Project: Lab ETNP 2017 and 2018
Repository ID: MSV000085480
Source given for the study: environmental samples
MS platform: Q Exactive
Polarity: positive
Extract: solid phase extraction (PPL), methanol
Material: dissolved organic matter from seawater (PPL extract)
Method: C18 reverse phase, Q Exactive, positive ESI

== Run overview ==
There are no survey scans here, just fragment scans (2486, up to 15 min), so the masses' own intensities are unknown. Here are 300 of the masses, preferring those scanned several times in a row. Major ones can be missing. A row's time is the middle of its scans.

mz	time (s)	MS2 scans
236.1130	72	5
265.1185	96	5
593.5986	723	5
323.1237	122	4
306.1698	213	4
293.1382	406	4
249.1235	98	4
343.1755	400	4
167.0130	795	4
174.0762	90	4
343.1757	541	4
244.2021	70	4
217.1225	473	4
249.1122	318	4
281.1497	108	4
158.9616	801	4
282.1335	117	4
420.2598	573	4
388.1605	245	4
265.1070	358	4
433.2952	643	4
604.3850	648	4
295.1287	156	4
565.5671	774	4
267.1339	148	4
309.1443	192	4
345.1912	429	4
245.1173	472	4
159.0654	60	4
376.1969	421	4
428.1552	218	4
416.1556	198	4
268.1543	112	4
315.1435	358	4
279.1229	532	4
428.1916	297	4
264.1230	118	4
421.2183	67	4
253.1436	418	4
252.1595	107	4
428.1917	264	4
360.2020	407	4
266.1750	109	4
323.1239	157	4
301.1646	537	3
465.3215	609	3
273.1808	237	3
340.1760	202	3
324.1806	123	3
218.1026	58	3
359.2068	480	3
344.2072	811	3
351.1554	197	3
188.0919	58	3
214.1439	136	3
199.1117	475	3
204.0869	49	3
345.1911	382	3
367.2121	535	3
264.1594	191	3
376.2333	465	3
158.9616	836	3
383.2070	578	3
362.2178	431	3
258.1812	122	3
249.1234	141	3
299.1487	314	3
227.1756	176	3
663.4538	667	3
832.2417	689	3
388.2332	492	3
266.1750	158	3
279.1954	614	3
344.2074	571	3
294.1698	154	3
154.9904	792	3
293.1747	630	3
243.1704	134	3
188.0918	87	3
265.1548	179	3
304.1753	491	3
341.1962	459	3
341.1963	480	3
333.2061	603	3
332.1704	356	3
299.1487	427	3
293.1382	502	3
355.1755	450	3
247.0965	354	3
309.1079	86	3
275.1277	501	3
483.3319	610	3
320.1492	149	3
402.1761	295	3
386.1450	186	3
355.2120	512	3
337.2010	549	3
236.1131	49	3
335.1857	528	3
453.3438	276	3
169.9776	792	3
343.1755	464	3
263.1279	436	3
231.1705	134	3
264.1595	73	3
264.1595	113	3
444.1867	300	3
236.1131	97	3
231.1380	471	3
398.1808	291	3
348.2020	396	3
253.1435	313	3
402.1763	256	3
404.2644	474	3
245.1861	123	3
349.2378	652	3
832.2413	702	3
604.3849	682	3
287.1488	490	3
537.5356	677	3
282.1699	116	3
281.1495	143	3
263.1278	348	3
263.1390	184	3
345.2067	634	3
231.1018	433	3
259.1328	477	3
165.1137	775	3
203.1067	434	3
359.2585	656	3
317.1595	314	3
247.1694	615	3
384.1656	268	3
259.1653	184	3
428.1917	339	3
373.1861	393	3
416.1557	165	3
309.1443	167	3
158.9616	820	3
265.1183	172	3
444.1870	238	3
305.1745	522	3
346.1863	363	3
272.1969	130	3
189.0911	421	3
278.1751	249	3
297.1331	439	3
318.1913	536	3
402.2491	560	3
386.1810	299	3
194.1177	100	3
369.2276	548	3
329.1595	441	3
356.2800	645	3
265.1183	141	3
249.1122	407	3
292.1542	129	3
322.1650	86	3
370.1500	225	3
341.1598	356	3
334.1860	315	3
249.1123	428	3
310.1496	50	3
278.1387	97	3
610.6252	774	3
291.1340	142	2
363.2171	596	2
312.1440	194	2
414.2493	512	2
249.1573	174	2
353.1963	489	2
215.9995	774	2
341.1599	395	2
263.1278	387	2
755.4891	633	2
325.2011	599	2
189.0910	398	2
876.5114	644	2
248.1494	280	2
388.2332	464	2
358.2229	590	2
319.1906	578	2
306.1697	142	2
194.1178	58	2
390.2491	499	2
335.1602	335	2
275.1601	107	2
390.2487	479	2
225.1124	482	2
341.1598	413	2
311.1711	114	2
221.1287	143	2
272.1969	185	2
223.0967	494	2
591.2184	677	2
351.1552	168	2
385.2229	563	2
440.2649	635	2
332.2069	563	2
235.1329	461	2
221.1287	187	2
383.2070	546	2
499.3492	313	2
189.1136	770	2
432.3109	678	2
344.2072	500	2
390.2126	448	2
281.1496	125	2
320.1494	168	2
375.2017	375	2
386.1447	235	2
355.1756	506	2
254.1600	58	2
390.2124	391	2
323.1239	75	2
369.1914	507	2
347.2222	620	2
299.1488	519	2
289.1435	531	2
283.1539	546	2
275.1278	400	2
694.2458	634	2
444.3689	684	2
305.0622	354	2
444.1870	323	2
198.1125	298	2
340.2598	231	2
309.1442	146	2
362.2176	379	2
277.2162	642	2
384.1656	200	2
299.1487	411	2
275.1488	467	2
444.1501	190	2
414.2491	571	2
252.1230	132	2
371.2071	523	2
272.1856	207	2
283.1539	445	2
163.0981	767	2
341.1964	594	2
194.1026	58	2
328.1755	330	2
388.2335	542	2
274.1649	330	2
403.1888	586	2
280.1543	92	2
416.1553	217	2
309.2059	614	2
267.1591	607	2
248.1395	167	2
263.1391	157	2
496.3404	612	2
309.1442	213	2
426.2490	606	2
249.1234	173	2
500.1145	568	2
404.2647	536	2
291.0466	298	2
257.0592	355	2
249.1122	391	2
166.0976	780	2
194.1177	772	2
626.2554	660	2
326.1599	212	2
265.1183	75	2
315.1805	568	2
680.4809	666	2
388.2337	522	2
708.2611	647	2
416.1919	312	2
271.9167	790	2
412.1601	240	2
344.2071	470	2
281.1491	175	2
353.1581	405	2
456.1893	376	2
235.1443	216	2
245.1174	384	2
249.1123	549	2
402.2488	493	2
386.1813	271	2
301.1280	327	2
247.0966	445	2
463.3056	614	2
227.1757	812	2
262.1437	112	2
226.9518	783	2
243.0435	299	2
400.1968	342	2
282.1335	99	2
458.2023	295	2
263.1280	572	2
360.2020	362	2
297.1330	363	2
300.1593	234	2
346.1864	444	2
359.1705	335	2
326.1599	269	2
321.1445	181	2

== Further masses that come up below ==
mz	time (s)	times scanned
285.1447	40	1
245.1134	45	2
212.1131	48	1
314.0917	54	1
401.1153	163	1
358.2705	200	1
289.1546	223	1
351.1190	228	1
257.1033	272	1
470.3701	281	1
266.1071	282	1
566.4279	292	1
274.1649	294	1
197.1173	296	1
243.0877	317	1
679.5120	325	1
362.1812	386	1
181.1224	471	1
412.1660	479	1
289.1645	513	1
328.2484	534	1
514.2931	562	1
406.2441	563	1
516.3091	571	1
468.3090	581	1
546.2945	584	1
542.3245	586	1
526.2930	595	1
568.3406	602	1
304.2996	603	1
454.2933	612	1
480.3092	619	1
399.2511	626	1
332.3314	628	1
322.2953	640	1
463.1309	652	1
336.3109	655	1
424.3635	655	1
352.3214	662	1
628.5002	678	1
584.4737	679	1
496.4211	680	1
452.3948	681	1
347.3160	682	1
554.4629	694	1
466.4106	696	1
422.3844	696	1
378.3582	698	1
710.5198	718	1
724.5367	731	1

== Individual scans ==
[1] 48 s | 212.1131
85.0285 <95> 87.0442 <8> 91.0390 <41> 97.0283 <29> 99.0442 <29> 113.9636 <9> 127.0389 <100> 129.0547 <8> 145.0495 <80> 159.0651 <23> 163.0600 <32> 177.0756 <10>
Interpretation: Tentatively Methyl beta-galactoside, COC1OC(CO)C(O)C(O)C1O or a related isomer (C7H14O6, [M+NH4]+). Likely class: Organooxygen compounds.
Annotated peaks:
85.0285: C4H5O2+
87.0442: C4H7O2+
91.0390: C3H7O3+
97.0283: C5H5O2+
99.0442: C5H7O2+
127.0389: C6H7O3+
129.0547: C6H9O3+
145.0495: C6H9O4+
159.0651: C7H11O4+ loss of 2 H2O + NH3
163.0600: C6H11O5+
177.0756: C7H13O5+ loss of H2O + NH3

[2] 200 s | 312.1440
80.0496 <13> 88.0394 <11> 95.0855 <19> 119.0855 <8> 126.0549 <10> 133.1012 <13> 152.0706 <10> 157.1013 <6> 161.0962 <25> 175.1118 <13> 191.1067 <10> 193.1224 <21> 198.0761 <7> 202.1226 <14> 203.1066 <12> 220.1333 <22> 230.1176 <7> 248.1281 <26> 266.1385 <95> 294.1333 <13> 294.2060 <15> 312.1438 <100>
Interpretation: Putatively 3-Pyrrolidineacetic acid, 2-carboxy-4-[(1Z,3E,5R)-5-carboxy-1-methyl-1,3-hexadien-1-yl]-, (2S,3S,4S)- (C15H21NO6, [M+H]+): CC(=CC=CC(C)C(=O)O)C1CNC(C(=O)O)C1CC(=O)O. Compound class: Organic acids and derivatives / Carboxylic acids and derivatives.
Annotated peaks:
80.0496: C5H6N+
88.0394: C3H6NO2+
95.0855: C7H11+
119.0855: C9H11+
126.0549: C6H8NO2+
133.1012: C10H13+
152.0706: C8H10NO2+
157.1013: C12H13+
161.0962: C11H13O+
175.1118: C12H15O+
191.1067: C12H15O2+
193.1224: C12H17O2+
198.0761: C9H12NO4+
202.1226: C13H16NO+
203.1066: C13H15O2+
220.1333: C13H18NO2+ loss of C2H4O4
230.1176: C14H16NO2+
248.1281: C14H18NO3+ loss of CH2O2 + H2O
266.1385: C14H20NO4+ loss of CH2O2
294.1333: C15H20NO5+ loss of H2O
312.1438: precursor

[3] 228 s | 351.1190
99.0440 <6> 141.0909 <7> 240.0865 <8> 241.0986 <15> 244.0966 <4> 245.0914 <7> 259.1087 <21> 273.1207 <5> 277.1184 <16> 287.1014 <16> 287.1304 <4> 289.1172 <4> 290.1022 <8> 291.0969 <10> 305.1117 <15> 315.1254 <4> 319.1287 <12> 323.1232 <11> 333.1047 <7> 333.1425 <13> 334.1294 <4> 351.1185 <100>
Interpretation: Tentatively O=C(O)CCC(NC(Cc1c[nH]c2ccc(O)cc12)C(=O)O)C(=O)O (C16H18N2O7, [M+H]+).
Annotated peaks:
99.0440: C5H7O2+
141.0909: C8H13O2+
240.0865: C11H14NO5+
244.0966: C14H14NO3+
245.0914: C13H13N2O3+
259.1087: C14H15N2O3+ loss of C2H4O4
277.1184: C14H17N2O4+ loss of C2H2O3
290.1022: C15H16NO5+ loss of CH3NO2
291.0969: C14H15N2O5+ loss of C2H4O2
323.1232: C15H19N2O6+ loss of CO
351.1185: precursor
Structure candidates for C16H18N2O7 [M+H]+, most likely first:
O=C(O)CCC(NC(Cc1c[nH]c2ccc(O)cc12)C(=O)O)C(=O)O (56%)
not listed (44%)

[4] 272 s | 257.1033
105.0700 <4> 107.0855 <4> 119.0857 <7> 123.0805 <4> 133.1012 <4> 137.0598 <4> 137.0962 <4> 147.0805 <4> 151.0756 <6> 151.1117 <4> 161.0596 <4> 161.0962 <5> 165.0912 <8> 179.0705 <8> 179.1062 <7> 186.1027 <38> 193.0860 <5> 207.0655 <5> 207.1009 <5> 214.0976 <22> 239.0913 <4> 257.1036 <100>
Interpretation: Tentatively Lumiflavin, Cc1cc2nc3c(O)nc(=O)nc-3n(C)c2cc1C or a related isomer (C13H12N4O2, [M+H]+).
Annotated peaks:
105.0700: C8H9+
119.0857: C9H11+
133.1012: C10H13+
137.0598: C8H9O2+
147.0805: C10H11O+
151.0756: C9H11O2+
161.0596: C10H9O2+ loss of C3H4N4
161.0962: C11H13O+ loss of C2N4O
186.1027: C11H12N3+ loss of C2HNO2
214.0976: C12H12N3O+ loss of HNCO
257.1036: precursor
Structure candidates for C13H12N4O2 [M+H]+, most likely first:
Lumiflavin, Cc1cc2nc3c(O)nc(=O)nc-3n(C)c2cc1C (18%)
not listed (82%)

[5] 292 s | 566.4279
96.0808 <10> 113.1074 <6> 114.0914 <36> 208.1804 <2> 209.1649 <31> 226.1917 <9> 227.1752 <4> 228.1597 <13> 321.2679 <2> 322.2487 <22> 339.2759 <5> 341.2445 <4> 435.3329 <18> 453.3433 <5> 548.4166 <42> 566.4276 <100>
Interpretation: Tentatively O=C1CCCCCNC(=O)CCCCCNC(=O)CCCCCNC(=O)CCCCCNC(=O)CCCCCN1 (C30H55N5O5, [M+H]+).
Annotated peaks:
96.0808: C6H10N+
113.1074: C6H13N2+
114.0914: C6H12NO+
208.1804: C12H22N3+
209.1649: C12H21N2O+
226.1917: C12H24N3O+
227.1752: C12H23N2O2+
228.1597: C12H22NO3+
322.2487: C18H32N3O2+
339.2759: C18H35N4O2+
341.2445: C18H33N2O4+
435.3329: C24H43N4O3+
453.3433: C24H45N4O4+
548.4166: C30H54N5O4+ loss of H2O
566.4276: precursor
Structure candidates for C30H55N5O5 [M+H]+, most likely first:
O=C1CCCCCNC(=O)CCCCCNC(=O)CCCCCNC(=O)CCCCCNC(=O)CCCCCN1 (58%)
not listed (42%)

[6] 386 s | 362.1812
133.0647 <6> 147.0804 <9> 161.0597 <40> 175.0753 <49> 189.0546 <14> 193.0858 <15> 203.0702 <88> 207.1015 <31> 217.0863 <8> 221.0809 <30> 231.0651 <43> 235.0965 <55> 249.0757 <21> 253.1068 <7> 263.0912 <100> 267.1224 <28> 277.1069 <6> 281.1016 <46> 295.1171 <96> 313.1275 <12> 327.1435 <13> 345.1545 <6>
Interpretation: Tentatively COC(=O)CC1C2C(OC)OCC2(C)C(C)(C(=O)OC)C1C(=O)O or a related isomer (C16H24O8, [M+NH4]+). Likely class: Carboxylic acids and derivatives.
Annotated peaks:
133.0647: C9H9O+
147.0804: C10H11O+
161.0597: C10H9O2+
175.0753: C11H11O2+
189.0546: C11H9O3+
193.0858: C11H13O3+
217.0863: C13H13O3+
231.0651: C13H11O4+
235.0965: C13H15O4+
249.0757: C13H13O5+
253.1068: C13H17O5+
263.0912: C14H15O5+
267.1224: C14H19O5+
277.1069: C15H17O5+
281.1016: C14H17O6+
295.1171: C15H19O6+
313.1275: C15H21O7+
327.1435: C16H23O7+ loss of H2O + NH3
345.1545: C16H25O8+ loss of NH3
Structure candidates for C16H24O8 [M+NH4]+, most likely first:
COC(=O)CC1C2C(OC)OCC2(C)C(C)(C(=O)OC)C1C(=O)O (10%)
not listed (90%)

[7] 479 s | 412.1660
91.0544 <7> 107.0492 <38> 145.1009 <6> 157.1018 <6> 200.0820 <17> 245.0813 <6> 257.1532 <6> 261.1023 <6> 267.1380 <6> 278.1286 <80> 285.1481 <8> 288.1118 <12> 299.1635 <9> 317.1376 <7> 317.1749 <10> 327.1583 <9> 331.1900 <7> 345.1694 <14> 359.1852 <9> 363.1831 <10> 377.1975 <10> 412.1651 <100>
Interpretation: Best structure, with high confidence: Coelenteramide, O=C(Cc1ccc(O)cc1)Nc1ncc(-c2ccc(O)cc2)nc1Cc1ccccc1 (C25H21N3O3, [M+H]+).
Annotated peaks:
91.0544: C7H7+ benzyl/tropylium
107.0492: C7H7O+ hydroxybenzyl
157.1018: C12H13+
200.0820: C11H10N3O+
261.1023: C17H13N2O+ (*c1ncc(-c2ccc(O)cc2)nc1Cc1ccccc1)
278.1286: C17H16N3O+ (*Nc1ncc(-c2ccc(O)cc2)nc1Cc1ccccc1)
412.1651: precursor
Structure candidates for C25H21N3O3 [M+H]+, most likely first:
Coelenteramide, O=C(Cc1ccc(O)cc1)Nc1ncc(-c2ccc(O)cc2)nc1Cc1ccccc1 (93%)
not listed (7%)

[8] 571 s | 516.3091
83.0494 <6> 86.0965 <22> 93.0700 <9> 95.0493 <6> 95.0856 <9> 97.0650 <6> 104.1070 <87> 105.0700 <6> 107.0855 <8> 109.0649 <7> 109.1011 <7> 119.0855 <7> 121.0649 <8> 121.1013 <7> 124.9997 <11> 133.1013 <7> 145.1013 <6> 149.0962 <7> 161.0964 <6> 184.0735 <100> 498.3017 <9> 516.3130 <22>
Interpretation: LPC 18:4, C26H46NO7P, [M+H]+; lysophosphatidylcholine by its class-specific fragments.
Annotated peaks:
83.0494: C5H7O+
86.0965: C5H12N+
93.0700: C7H9+
95.0493: C6H7O+
95.0856: C7H11+
97.0650: C6H9O+
104.1070: C5H14NO+
105.0700: C8H9+
107.0855: C8H11+
109.0649: C7H9O+
109.1011: C8H13+
119.0855: C9H11+
121.0649: C8H9O+
121.1013: C9H13+
124.9997: C2H6O4P+
133.1013: C10H13+
149.0962: C10H13O+
161.0964: C11H13O+
184.0735: C5H15NO4P+
516.3130: precursor

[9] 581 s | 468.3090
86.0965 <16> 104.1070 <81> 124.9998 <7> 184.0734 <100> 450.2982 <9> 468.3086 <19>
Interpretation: lysophosphatidylcholine; LPC 14:0; C22H46NO7P; [M+H]+. The spectrum gives chain length, not branching or attachment site.
Annotated peaks:
86.0965: C5H12N+
104.1070: C5H14NO+
124.9998: C2H6O4P+
184.0734: C5H15NO4P+
450.2982: C22H45NO6P+ loss of H2O
468.3086: precursor

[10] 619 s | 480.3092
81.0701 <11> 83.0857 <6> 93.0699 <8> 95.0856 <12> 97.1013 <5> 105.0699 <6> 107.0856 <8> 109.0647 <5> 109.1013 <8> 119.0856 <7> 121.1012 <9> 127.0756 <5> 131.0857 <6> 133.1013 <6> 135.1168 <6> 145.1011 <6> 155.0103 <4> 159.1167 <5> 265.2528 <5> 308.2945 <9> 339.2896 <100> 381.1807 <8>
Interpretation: LPE 18:1, C23H46NO7P, [M+H]+; lysophosphatidylethanolamine by its class-specific fragments.
Annotated peaks:
81.0701: C6H9+
83.0857: C6H11+
93.0699: C7H9+
95.0856: C7H11+
97.1013: C7H13+
105.0699: C8H9+
107.0856: C8H11+
109.0647: C7H9O+
109.1013: C8H13+
119.0856: C9H11+
121.1012: C9H13+
127.0756: C7H11O2+
131.0857: C10H11+
133.1013: C10H13+
135.1168: C10H15+
155.0103: C3H8O5P+
159.1167: C12H15+
265.2528: C18H33O+
308.2945: C20H38NO+
339.2896: C21H39O3+

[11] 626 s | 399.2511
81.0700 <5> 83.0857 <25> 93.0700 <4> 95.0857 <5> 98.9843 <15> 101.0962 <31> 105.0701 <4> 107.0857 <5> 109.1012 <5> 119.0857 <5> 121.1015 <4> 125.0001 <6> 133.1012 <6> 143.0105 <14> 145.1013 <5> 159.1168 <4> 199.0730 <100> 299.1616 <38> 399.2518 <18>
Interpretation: [M+H]+ of C18H39O7P. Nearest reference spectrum Tri(butoxyethyl)phosphate, CCCCOCCOP(=O)(OCCOCCCC)OCCOCCCC; the fit is partial, so an isomer is as likely. Belongs to Organic acids and derivatives / Organic phosphoric acids and derivatives.
Annotated peaks:
83.0857: C6H11+
98.9843: H4O4P+
101.0962: C6H13O+
125.0001: C2H6O4P+
143.0105: C2H8O5P+
199.0730: C6H16O5P+
299.1616: C12H28O6P+
399.2518: precursor

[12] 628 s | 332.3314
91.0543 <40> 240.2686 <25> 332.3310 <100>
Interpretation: Benzyl-dimethyl-tetradecylammonium, CCCCCCCCCCCCCC[N+](C)(C)Cc1ccccc1 or a close isomer (C23H42N, [M]+). Likely class: Benzene and substituted derivatives.
Annotated peaks:
91.0543: C7H7+
240.2686: C16H34N+ loss of C7H8
332.3310: precursor

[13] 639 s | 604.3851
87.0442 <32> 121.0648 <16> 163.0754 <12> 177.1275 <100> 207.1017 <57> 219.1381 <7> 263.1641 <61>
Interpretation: Likely Cc1cc(CCC(=O)OCCOCCOCCOC(=O)CCc2cc(C)c(O)c(C(C)(C)C)c2)cc(C(C)(C)C)c1O (C34H50O8, [M+NH4]+). Likely class: Benzene and substituted derivatives.
Annotated peaks:
87.0442: C4H7O2+
121.0648: C8H9O+
163.0754: C10H11O2+
177.1275: C12H17O+ (*Cc1cc(C)c(O)c(C(C)(C)C)c1)
207.1017: C12H15O3+
219.1381: C14H19O2+ (*C(=O)CCc1cc(C)c(O)c(C(C)(C)C)c1)
263.1641: C16H23O3+ (*CCOC(=O)CCc1cc(C)c(O)c(C(C)(C)C)c1)
Structure candidates for C34H50O8 [M+NH4]+, most likely first:
Cc1cc(CCC(=O)OCCOCCOCCOC(=O)CCc2cc(C)c(O)c(C(C)(C)C)c2)cc(C(C)(C)C)c1O (85%)
not listed (15%)

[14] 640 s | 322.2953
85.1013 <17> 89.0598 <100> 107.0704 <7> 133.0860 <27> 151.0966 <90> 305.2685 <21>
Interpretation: Tentatively 2-[2-(2-undecoxyethoxy)ethoxy]ethanol, CCCCCCCCCCCOCCOCCOCCO or a related isomer (C17H36O4, [M+NH4]+). Likely class: Organooxygen compounds.
Annotated peaks:
85.1013: C6H13+
107.0704: C4H11O3+
151.0966: C6H15O4+
305.2685: C17H37O4+ loss of NH3

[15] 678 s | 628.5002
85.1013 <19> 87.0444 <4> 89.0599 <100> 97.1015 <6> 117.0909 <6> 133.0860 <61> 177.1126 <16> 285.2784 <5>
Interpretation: Tentatively CCCCCCCCCCCCCCOCCOCCOCCOCCOCCOCCOCCOCCOCCO or a related isomer (C32H66O10, [M+NH4]+). Likely class: Organooxygen compounds.
Annotated peaks:
85.1013: C6H13+
87.0444: C4H7O2+
89.0599: C4H9O2+
97.1015: C7H13+
117.0909: C6H13O2+
133.0860: C6H13O3+
177.1126: C8H17O4+
285.2784: C18H37O2+

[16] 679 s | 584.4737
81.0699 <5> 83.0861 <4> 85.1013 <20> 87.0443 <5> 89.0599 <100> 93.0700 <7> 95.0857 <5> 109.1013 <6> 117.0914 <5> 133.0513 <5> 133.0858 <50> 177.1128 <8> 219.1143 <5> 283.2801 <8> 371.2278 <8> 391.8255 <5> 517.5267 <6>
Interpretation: Tentatively CCCCCCCCCCCCCCOCCOCCOCCOCCOCCOCCOCCOCCO or a related isomer (C30H62O9, [M+NH4]+). Likely class: Organooxygen compounds.
Annotated peaks:
81.0699: C6H9+
83.0861: C6H11+
85.1013: C6H13+
87.0443: C4H7O2+
89.0599: C4H9O2+
93.0700: C7H9+
95.0857: C7H11+
109.1013: C8H13+
117.0914: C6H13O2+
133.0858: C6H13O3+
177.1128: C8H17O4+
371.2278: C16H35O9+

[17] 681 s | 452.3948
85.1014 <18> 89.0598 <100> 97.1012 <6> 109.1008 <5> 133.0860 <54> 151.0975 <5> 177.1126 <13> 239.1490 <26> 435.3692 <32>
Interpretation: Tentatively CCCCCCCCCCCCCCOCCOCCOCCOCCOCCO or a related isomer (C24H50O6, [M+NH4]+). Likely class: Organooxygen compounds.
Annotated peaks:
85.1014: C6H13+
97.1012: C7H13+
109.1008: C8H13+
151.0975: C6H15O4+
239.1490: C10H23O6+
435.3692: C24H51O6+ loss of NH3
Structure candidates for C24H50O6 [M+NH4]+, most likely first:
CCCCCCCCCCCCCCOCCOCCOCCOCCOCCO (22%)
not listed (78%)

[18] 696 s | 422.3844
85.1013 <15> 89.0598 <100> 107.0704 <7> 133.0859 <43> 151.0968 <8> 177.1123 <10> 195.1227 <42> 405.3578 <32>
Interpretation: Tentatively 2-[2-[2-(2-pentadecoxyethoxy)ethoxy]ethoxy]ethanol, CCCCCCCCCCCCCCCOCCOCCOCCOCCO or a related isomer (C23H48O5, [M+NH4]+). Likely class: Organooxygen compounds.
Annotated peaks:
85.1013: C6H13+
107.0704: C4H11O3+
151.0968: C6H15O4+
195.1227: C8H19O5+
405.3578: C23H49O5+ loss of NH3

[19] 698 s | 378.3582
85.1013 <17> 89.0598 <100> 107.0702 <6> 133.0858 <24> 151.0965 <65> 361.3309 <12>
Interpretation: Tentatively 2-[2-(2-pentadecoxyethoxy)ethoxy]ethanol, CCCCCCCCCCCCCCCOCCOCCOCCO or a related isomer (C21H44O4, [M+NH4]+). Likely class: Organooxygen compounds.
Annotated peaks:
85.1013: C6H13+
107.0702: C4H11O3+
151.0965: C6H15O4+
361.3309: C21H45O4+ loss of NH3

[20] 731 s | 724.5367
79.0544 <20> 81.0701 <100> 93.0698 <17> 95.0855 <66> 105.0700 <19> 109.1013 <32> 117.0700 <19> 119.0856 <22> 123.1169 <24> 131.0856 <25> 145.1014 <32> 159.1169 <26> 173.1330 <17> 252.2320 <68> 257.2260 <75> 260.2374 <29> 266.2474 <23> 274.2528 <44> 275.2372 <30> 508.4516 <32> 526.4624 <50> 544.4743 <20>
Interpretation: Likely the lipid HexCer 35:4;O3 (C41H73NO9, [M+H]+).
Annotated peaks:
79.0544: C6H7+
81.0701: C6H9+
93.0698: C7H9+
95.0855: C7H11+
105.0700: C8H9+
109.1013: C8H13+
117.0700: C9H9+
119.0856: C9H11+
123.1169: C9H15+
131.0856: C10H11+
159.1169: C12H15+
173.1330: C13H17+
252.2320: C16H30NO+
257.2260: C19H29+
260.2374: C18H30N+
266.2474: C17H32NO+
274.2528: C19H32N+
275.2372: C19H31O+
526.4624: C35H60NO2+
544.4743: C35H62NO3+

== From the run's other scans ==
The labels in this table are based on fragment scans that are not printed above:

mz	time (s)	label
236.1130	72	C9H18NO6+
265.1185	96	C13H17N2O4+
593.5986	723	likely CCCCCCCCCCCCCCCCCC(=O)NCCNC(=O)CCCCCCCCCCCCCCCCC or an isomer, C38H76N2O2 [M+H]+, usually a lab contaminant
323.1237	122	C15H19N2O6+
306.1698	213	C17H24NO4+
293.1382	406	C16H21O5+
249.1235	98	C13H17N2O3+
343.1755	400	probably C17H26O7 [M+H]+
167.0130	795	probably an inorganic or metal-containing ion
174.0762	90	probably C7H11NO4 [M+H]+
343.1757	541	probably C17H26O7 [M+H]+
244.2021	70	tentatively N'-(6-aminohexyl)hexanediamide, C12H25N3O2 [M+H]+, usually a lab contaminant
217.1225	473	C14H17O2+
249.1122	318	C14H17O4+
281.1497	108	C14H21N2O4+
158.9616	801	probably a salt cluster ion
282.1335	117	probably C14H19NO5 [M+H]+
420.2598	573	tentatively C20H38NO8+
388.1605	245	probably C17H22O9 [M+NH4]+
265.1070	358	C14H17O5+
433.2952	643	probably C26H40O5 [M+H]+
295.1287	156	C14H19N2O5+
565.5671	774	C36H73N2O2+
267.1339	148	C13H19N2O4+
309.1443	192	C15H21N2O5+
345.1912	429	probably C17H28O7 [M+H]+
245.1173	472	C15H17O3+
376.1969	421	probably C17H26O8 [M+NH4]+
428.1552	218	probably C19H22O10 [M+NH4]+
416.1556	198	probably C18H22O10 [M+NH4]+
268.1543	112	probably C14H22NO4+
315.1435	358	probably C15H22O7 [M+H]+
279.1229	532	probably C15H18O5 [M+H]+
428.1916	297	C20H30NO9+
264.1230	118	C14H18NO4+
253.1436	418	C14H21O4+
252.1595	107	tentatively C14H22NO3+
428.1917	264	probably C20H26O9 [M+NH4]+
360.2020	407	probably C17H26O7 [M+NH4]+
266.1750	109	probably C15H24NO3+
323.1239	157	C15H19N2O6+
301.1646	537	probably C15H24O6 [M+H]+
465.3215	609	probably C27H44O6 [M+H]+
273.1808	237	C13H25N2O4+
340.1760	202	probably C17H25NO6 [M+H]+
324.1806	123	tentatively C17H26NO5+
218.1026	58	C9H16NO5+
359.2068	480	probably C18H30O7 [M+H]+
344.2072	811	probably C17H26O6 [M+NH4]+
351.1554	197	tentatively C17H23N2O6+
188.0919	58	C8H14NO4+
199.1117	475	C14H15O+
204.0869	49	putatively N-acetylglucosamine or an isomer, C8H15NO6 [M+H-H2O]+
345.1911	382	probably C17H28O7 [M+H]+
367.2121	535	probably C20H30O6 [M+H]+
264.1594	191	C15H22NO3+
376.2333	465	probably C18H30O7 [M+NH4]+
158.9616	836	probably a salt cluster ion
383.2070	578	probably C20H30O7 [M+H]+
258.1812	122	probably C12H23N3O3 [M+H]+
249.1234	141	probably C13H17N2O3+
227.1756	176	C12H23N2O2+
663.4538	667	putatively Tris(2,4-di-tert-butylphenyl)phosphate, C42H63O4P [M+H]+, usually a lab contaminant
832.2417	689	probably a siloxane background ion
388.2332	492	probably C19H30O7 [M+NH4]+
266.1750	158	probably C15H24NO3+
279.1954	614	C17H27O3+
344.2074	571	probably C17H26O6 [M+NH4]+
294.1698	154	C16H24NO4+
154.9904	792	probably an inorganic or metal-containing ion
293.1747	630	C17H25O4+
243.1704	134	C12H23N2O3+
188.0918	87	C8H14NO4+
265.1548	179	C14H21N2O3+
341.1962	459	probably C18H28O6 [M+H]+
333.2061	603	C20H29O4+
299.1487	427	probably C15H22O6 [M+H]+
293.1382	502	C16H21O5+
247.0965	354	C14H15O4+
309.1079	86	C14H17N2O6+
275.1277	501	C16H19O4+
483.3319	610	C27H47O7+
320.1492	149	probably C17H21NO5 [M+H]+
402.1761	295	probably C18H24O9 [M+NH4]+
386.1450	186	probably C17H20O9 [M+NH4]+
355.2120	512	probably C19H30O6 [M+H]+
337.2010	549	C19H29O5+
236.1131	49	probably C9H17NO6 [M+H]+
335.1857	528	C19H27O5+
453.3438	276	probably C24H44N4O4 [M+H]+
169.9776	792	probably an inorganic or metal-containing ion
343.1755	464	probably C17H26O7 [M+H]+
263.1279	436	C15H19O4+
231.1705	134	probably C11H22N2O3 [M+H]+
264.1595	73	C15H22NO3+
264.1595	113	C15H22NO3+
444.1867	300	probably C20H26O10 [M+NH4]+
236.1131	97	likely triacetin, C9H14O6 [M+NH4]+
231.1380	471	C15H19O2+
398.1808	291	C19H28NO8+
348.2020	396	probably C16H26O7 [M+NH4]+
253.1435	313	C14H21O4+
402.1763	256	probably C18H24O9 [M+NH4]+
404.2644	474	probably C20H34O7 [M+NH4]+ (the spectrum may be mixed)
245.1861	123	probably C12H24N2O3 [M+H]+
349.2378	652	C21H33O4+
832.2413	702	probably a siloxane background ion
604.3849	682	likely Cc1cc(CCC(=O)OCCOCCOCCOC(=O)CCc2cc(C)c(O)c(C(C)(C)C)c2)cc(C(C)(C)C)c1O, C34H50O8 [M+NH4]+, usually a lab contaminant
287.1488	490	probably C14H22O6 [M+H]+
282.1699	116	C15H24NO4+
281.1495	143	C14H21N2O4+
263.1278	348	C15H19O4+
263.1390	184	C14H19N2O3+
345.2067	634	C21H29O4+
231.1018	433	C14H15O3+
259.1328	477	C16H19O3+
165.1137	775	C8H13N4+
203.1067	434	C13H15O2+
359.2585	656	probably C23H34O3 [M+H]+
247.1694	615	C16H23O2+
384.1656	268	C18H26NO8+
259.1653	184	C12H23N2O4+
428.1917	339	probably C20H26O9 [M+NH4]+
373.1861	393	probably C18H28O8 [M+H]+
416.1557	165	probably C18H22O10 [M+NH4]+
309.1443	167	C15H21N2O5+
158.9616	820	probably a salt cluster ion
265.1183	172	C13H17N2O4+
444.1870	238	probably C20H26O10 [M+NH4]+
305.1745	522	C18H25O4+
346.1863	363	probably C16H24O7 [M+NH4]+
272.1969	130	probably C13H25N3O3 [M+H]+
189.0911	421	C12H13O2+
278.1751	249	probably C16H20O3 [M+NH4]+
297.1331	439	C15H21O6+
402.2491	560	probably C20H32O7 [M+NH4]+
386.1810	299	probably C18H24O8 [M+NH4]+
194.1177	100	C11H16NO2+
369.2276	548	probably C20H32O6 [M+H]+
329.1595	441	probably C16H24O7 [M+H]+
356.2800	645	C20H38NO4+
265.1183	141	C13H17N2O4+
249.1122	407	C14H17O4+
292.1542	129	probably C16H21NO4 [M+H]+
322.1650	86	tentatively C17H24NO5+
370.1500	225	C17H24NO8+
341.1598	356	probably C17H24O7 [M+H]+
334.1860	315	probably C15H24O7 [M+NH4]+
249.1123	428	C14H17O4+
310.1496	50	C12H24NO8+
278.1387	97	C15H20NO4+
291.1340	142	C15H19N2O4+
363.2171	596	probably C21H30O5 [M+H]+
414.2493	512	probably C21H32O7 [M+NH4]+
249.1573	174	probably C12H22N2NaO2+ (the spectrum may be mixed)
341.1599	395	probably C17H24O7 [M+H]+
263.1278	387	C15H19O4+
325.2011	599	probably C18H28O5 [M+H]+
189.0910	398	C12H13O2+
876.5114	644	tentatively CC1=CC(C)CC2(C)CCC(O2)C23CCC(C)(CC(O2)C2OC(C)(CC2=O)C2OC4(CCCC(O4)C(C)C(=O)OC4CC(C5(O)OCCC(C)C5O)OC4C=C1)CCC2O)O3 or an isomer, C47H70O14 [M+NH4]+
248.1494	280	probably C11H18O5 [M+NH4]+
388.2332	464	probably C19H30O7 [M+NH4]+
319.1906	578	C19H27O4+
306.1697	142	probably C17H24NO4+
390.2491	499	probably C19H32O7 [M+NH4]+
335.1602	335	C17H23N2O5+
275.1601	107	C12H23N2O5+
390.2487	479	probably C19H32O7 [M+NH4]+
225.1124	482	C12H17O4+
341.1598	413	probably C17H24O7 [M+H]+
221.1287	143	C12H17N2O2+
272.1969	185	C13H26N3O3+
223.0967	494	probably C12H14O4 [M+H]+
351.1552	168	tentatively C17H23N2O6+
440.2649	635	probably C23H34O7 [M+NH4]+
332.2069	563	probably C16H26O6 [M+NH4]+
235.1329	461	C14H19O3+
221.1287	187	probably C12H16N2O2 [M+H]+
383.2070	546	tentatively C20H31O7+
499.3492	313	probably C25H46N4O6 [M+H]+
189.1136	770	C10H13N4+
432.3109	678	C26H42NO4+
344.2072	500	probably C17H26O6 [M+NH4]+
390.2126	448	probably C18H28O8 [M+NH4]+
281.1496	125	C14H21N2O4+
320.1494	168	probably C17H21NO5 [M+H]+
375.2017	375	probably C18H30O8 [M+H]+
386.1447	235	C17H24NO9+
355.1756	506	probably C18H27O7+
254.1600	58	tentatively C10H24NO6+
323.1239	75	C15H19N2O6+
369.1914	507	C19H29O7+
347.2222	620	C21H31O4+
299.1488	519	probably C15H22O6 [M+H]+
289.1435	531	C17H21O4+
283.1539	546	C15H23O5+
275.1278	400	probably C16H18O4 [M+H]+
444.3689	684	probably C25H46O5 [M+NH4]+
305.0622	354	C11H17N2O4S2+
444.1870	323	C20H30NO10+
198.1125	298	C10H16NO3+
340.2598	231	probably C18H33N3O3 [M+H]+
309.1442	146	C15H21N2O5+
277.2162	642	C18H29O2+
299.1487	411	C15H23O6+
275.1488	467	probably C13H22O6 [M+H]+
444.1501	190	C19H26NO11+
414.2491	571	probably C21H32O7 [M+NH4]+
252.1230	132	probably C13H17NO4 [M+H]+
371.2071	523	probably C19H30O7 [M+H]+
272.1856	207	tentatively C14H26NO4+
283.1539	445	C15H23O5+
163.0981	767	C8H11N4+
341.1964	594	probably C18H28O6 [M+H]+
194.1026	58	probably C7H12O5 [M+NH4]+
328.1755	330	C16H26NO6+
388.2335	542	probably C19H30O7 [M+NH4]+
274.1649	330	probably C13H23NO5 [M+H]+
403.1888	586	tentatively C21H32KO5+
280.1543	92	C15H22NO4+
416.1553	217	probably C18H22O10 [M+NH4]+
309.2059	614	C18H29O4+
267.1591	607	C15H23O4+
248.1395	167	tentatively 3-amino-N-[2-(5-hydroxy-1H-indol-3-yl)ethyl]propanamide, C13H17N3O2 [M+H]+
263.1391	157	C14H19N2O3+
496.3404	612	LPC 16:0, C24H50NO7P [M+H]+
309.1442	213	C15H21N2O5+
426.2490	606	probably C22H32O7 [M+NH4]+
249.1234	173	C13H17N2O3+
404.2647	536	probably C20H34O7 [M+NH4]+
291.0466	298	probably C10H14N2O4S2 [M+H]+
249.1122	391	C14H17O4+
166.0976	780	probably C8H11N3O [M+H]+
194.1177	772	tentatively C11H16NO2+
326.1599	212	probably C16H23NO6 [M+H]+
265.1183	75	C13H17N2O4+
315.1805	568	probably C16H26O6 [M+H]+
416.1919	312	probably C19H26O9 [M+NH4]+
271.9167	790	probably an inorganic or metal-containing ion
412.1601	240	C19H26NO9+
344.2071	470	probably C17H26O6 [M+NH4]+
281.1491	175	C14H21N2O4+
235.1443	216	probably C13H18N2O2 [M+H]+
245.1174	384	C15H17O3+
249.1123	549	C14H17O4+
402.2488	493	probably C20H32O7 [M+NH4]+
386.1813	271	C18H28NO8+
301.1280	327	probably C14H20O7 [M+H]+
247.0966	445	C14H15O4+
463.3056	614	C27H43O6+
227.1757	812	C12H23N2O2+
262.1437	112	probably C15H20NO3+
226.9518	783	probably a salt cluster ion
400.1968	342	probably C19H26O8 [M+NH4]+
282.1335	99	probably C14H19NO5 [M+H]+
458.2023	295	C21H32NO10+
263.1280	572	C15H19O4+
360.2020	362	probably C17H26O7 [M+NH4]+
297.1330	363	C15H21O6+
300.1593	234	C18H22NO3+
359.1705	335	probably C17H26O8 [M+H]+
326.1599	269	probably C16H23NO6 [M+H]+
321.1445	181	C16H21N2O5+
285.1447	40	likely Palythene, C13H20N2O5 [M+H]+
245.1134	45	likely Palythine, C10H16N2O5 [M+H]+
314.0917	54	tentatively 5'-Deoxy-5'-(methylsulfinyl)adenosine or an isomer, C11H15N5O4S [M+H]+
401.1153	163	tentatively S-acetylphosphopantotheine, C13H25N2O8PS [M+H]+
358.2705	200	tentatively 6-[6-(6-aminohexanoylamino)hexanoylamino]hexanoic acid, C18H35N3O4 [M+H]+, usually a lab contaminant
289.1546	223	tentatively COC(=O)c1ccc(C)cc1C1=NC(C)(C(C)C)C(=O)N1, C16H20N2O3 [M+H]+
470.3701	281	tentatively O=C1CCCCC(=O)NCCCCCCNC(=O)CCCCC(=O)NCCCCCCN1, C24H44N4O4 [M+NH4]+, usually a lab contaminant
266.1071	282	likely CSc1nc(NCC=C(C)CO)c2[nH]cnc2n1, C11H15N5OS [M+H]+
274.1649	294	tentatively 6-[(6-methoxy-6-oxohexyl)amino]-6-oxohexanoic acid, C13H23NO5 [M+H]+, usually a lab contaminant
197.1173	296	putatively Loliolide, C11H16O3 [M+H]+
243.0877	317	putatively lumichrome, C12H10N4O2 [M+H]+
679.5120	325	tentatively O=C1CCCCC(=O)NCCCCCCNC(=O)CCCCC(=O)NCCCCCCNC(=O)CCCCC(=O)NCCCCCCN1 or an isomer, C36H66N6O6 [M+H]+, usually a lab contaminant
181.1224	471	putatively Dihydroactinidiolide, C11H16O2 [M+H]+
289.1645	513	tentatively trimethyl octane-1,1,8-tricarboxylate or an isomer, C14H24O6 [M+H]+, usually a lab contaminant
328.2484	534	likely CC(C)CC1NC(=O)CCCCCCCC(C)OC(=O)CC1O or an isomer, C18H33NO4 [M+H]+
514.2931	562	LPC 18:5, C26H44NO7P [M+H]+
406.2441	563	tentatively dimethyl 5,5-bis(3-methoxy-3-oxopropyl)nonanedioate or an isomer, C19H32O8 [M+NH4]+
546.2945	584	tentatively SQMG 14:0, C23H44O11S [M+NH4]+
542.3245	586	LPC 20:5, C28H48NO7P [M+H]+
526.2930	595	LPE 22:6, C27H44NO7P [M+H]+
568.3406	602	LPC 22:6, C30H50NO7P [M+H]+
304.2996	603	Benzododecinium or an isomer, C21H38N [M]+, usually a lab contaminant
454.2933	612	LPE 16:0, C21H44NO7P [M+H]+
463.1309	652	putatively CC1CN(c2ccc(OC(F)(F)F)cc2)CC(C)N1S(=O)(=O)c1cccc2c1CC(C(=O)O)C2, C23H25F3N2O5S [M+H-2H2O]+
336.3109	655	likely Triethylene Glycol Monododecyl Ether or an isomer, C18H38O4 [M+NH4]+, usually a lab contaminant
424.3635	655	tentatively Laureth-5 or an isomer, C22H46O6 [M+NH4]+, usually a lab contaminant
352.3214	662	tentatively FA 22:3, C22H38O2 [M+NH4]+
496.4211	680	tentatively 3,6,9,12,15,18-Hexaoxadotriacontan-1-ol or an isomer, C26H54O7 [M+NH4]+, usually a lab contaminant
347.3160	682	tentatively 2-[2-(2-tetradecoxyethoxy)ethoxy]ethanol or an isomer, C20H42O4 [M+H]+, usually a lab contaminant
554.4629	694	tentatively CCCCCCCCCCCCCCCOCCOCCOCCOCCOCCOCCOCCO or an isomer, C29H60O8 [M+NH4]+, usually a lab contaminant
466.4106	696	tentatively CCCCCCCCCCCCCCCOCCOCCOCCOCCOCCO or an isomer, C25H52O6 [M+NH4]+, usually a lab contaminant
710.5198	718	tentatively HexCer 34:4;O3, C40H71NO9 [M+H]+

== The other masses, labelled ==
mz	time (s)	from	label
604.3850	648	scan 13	likely Cc1cc(CCC(=O)OCCOCCOCCOC(=O)CCc2cc(C)c(O)c(C(C)(C)C)c2)cc(C(C)(C)C)c1O, C34H50O8 [M+NH4]+, usually a lab contaminant
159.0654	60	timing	probably [M+H-H2O]+ of the molecule that gives 194.1026 (C7H12O5)
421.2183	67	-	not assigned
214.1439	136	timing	probably [M+H-NH3]+ of the molecule that gives 231.1705 (C11H22N2O3)
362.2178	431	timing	probably [M+NH4]+ of the molecule that gives 345.1912 (C17H28O7)
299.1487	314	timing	probably [M+H-H2O]+ of the molecule that gives 334.1860 (C15H24O7)
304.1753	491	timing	probably [M+NH4]+ of the molecule that gives 287.1488 (C14H22O6)
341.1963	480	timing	probably [M+H-H2O]+ of the molecule that gives 359.2068 (C18H30O7)
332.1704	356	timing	probably [M+NH4]+ of the molecule that gives 315.1435 (C15H22O7)
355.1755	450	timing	probably [M+H-H2O]+ of the molecule that gives 390.2126 (C18H28O8)
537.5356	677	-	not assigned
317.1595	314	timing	probably [M+H]+ of the molecule that gives 334.1860 (C15H24O7)
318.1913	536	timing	probably [M+NH4]+ of the molecule that gives 301.1646 (C15H24O6)
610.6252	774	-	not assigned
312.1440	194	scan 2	putatively 3-Pyrrolidineacetic acid, 2-carboxy-4-[(1Z,3E,5R)-5-carboxy-1-methyl-1,3-hexadien-1-yl]-, (2S,3S,4S)-, C15H21NO6 [M+H]+
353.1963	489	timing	probably [M+H-H2O]+ of the molecule that gives 388.2332 (C19H30O7)
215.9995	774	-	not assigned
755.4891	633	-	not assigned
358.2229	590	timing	probably [M+NH4]+ of the molecule that gives 341.1964 (C18H28O6)
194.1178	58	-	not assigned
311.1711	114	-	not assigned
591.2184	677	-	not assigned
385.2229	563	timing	probably [M+H]+ of the molecule that gives 402.2491 (C20H32O7)
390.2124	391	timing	probably [M+NH4]+ of the molecule that gives 373.1861 (C18H28O8)
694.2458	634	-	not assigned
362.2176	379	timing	probably [M+NH4]+ of the molecule that gives 345.1911 (C17H28O7)
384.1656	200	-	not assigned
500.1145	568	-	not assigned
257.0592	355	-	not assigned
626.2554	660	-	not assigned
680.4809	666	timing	probably [M+NH4]+ of the molecule that gives 663.4538 (putatively Tris(2,4-di-tert-butylphenyl)phosphate), usually a lab contaminant
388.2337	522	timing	probably [M+NH4]+ of the molecule that gives 371.2071 (C19H30O7)
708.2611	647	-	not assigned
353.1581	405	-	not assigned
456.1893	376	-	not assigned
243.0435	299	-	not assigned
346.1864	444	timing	probably [M+NH4]+ of the molecule that gives 329.1595 (C16H24O7)
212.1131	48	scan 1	tentatively Methyl beta-galactoside or an isomer, C7H14O6 [M+NH4]+
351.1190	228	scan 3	tentatively O=C(O)CCC(NC(Cc1c[nH]c2ccc(O)cc12)C(=O)O)C(=O)O, C16H18N2O7 [M+H]+
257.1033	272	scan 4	tentatively Lumiflavin or an isomer, C13H12N4O2 [M+H]+
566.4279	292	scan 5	tentatively O=C1CCCCCNC(=O)CCCCCNC(=O)CCCCCNC(=O)CCCCCNC(=O)CCCCCN1, C30H55N5O5 [M+H]+, usually a lab contaminant
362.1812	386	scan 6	tentatively COC(=O)CC1C2C(OC)OCC2(C)C(C)(C(=O)OC)C1C(=O)O or an isomer, C16H24O8 [M+NH4]+
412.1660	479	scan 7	Coelenteramide, C25H21N3O3 [M+H]+
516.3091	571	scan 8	LPC 18:4, C26H46NO7P [M+H]+
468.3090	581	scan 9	LPC 14:0, C22H46NO7P [M+H]+
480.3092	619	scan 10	LPE 18:1, C23H46NO7P [M+H]+
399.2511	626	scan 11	tentatively Tri(butoxyethyl)phosphate or an isomer, C18H39O7P [M+H]+, usually a lab contaminant
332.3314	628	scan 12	Benzyl-dimethyl-tetradecylammonium or an isomer, C23H42N [M]+, usually a lab contaminant
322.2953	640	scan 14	tentatively 2-[2-(2-undecoxyethoxy)ethoxy]ethanol or an isomer, C17H36O4 [M+NH4]+, usually a lab contaminant
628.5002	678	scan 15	tentatively CCCCCCCCCCCCCCOCCOCCOCCOCCOCCOCCOCCOCCOCCO or an isomer, C32H66O10 [M+NH4]+, usually a lab contaminant
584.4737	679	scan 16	tentatively CCCCCCCCCCCCCCOCCOCCOCCOCCOCCOCCOCCOCCO or an isomer, C30H62O9 [M+NH4]+, usually a lab contaminant
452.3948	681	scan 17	tentatively CCCCCCCCCCCCCCOCCOCCOCCOCCOCCO or an isomer, C24H50O6 [M+NH4]+, usually a lab contaminant
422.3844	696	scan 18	tentatively 2-[2-[2-(2-pentadecoxyethoxy)ethoxy]ethoxy]ethanol or an isomer, C23H48O5 [M+NH4]+, usually a lab contaminant
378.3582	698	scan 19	tentatively 2-[2-(2-pentadecoxyethoxy)ethoxy]ethanol or an isomer, C21H44O4 [M+NH4]+, usually a lab contaminant
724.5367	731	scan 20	likely HexCer 35:4;O3, C41H73NO9 [M+H]+

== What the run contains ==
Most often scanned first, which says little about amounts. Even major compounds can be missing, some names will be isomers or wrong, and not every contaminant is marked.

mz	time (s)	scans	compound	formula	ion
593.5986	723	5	likely CCCCCCCCCCCCCCCCCC(=O)NCCNC(=O)CCCCCCCCCCCCCCCCC or an isomer, usually a lab contaminant	C38H76N2O2	[M+H]+
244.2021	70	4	tentatively N'-(6-aminohexyl)hexanediamide, usually a lab contaminant	C12H25N3O2	[M+H]+
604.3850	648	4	likely Cc1cc(CCC(=O)OCCOCCOCCOC(=O)CCc2cc(C)c(O)c(C(C)(C)C)c2)cc(C(C)(C)C)c1O, usually a lab contaminant	C34H50O8	[M+NH4]+
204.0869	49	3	putatively N-acetylglucosamine or an isomer	C8H15NO6	[M+H-H2O]+
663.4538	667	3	putatively Tris(2,4-di-tert-butylphenyl)phosphate, usually a lab contaminant	C42H63O4P	[M+H]+
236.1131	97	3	likely triacetin	C9H14O6	[M+NH4]+
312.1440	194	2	putatively 3-Pyrrolidineacetic acid, 2-carboxy-4-[(1Z,3E,5R)-5-carboxy-1-methyl-1,3-hexadien-1-yl]-, (2S,3S,4S)-	C15H21NO6	[M+H]+
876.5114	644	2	tentatively CC1=CC(C)CC2(C)CCC(O2)C23CCC(C)(CC(O2)C2OC(C)(CC2=O)C2OC4(CCCC(O4)C(C)C(=O)OC4CC(C5(O)OCCC(C)C5O)OC4C=C1)CCC2O)O3 or an isomer	C47H70O14	[M+NH4]+
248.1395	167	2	tentatively 3-amino-N-[2-(5-hydroxy-1H-indol-3-yl)ethyl]propanamide	C13H17N3O2	[M+H]+
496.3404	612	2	LPC 16:0	C24H50NO7P	[M+H]+
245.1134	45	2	likely Palythine	C10H16N2O5	[M+H]+
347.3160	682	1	tentatively 2-[2-(2-tetradecoxyethoxy)ethoxy]ethanol or an isomer, usually a lab contaminant	C20H42O4	[M+H]+
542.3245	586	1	LPC 20:5	C28H48NO7P	[M+H]+
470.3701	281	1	tentatively O=C1CCCCC(=O)NCCCCCCNC(=O)CCCCC(=O)NCCCCCCN1, usually a lab contaminant	C24H44N4O4	[M+NH4]+
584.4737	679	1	tentatively CCCCCCCCCCCCCCOCCOCCOCCOCCOCCOCCOCCOCCO or an isomer, usually a lab contaminant	C30H62O9	[M+NH4]+
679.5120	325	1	tentatively O=C1CCCCC(=O)NCCCCCCNC(=O)CCCCC(=O)NCCCCCCNC(=O)CCCCC(=O)NCCCCCCN1 or an isomer, usually a lab contaminant	C36H66N6O6	[M+H]+
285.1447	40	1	likely Palythene	C13H20N2O5	[M+H]+
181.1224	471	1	putatively Dihydroactinidiolide	C11H16O2	[M+H]+
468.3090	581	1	LPC 14:0	C22H46NO7P	[M+H]+
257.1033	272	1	tentatively Lumiflavin or an isomer	C13H12N4O2	[M+H]+
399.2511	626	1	tentatively Tri(butoxyethyl)phosphate or an isomer, usually a lab contaminant	C18H39O7P	[M+H]+
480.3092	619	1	LPE 18:1	C23H46NO7P	[M+H]+
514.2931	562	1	LPC 18:5	C26H44NO7P	[M+H]+
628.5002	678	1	tentatively CCCCCCCCCCCCCCOCCOCCOCCOCCOCCOCCOCCOCCOCCO or an isomer, usually a lab contaminant	C32H66O10	[M+NH4]+
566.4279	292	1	tentatively O=C1CCCCCNC(=O)CCCCCNC(=O)CCCCCNC(=O)CCCCCNC(=O)CCCCCN1, usually a lab contaminant	C30H55N5O5	[M+H]+
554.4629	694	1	tentatively CCCCCCCCCCCCCCCOCCOCCOCCOCCOCCOCCOCCO or an isomer, usually a lab contaminant	C29H60O8	[M+NH4]+
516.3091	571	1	LPC 18:4	C26H46NO7P	[M+H]+
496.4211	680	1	tentatively 3,6,9,12,15,18-Hexaoxadotriacontan-1-ol or an isomer, usually a lab contaminant	C26H54O7	[M+NH4]+
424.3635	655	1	tentatively Laureth-5 or an isomer, usually a lab contaminant	C22H46O6	[M+NH4]+
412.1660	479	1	Coelenteramide	C25H21N3O3	[M+H]+
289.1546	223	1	tentatively COC(=O)c1ccc(C)cc1C1=NC(C)(C(C)C)C(=O)N1	C16H20N2O3	[M+H]+
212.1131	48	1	tentatively Methyl beta-galactoside or an isomer	C7H14O6	[M+NH4]+
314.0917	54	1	tentatively 5'-Deoxy-5'-(methylsulfinyl)adenosine or an isomer	C11H15N5O4S	[M+H]+
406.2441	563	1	tentatively dimethyl 5,5-bis(3-methoxy-3-oxopropyl)nonanedioate or an isomer	C19H32O8	[M+NH4]+
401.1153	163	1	tentatively S-acetylphosphopantotheine	C13H25N2O8PS	[M+H]+
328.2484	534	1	likely CC(C)CC1NC(=O)CCCCCCCC(C)OC(=O)CC1O or an isomer	C18H33NO4	[M+H]+
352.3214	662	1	tentatively FA 22:3	C22H38O2	[M+NH4]+
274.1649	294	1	tentatively 6-[(6-methoxy-6-oxohexyl)amino]-6-oxohexanoic acid, usually a lab contaminant	C13H23NO5	[M+H]+
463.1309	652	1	putatively CC1CN(c2ccc(OC(F)(F)F)cc2)CC(C)N1S(=O)(=O)c1cccc2c1CC(C(=O)O)C2	C23H25F3N2O5S	[M+H-2H2O]+
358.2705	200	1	tentatively 6-[6-(6-aminohexanoylamino)hexanoylamino]hexanoic acid, usually a lab contaminant	C18H35N3O4	[M+H]+
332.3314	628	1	Benzyl-dimethyl-tetradecylammonium or an isomer, usually a lab contaminant	C23H42N	[M]+
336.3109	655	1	likely Triethylene Glycol Monododecyl Ether or an isomer, usually a lab contaminant	C18H38O4	[M+NH4]+
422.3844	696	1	tentatively 2-[2-[2-(2-pentadecoxyethoxy)ethoxy]ethoxy]ethanol or an isomer, usually a lab contaminant	C23H48O5	[M+NH4]+
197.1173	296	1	putatively Loliolide	C11H16O3	[M+H]+
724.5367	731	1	likely HexCer 35:4;O3	C41H73NO9	[M+H]+
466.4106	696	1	tentatively CCCCCCCCCCCCCCCOCCOCCOCCOCCOCCO or an isomer, usually a lab contaminant	C25H52O6	[M+NH4]+
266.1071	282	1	likely CSc1nc(NCC=C(C)CO)c2[nH]cnc2n1	C11H15N5OS	[M+H]+
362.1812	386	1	tentatively COC(=O)CC1C2C(OC)OCC2(C)C(C)(C(=O)OC)C1C(=O)O or an isomer	C16H24O8	[M+NH4]+
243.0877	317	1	putatively lumichrome	C12H10N4O2	[M+H]+
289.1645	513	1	tentatively trimethyl octane-1,1,8-tricarboxylate or an isomer, usually a lab contaminant	C14H24O6	[M+H]+
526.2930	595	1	LPE 22:6	C27H44NO7P	[M+H]+
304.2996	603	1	Benzododecinium or an isomer, usually a lab contaminant	C21H38N	[M]+
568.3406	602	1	LPC 22:6	C30H50NO7P	[M+H]+
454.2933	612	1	LPE 16:0	C21H44NO7P	[M+H]+
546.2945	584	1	tentatively SQMG 14:0	C23H44O11S	[M+NH4]+
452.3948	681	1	tentatively CCCCCCCCCCCCCCOCCOCCOCCOCCOCCO or an isomer, usually a lab contaminant	C24H50O6	[M+NH4]+
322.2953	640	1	tentatively 2-[2-(2-undecoxyethoxy)ethoxy]ethanol or an isomer, usually a lab contaminant	C17H36O4	[M+NH4]+
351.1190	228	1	tentatively O=C(O)CCC(NC(Cc1c[nH]c2ccc(O)cc12)C(=O)O)C(=O)O	C16H18N2O7	[M+H]+
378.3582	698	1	tentatively 2-[2-(2-pentadecoxyethoxy)ethoxy]ethanol or an isomer, usually a lab contaminant	C21H44O4	[M+NH4]+
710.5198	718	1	tentatively HexCer 34:4;O3	C40H71NO9	[M+H]+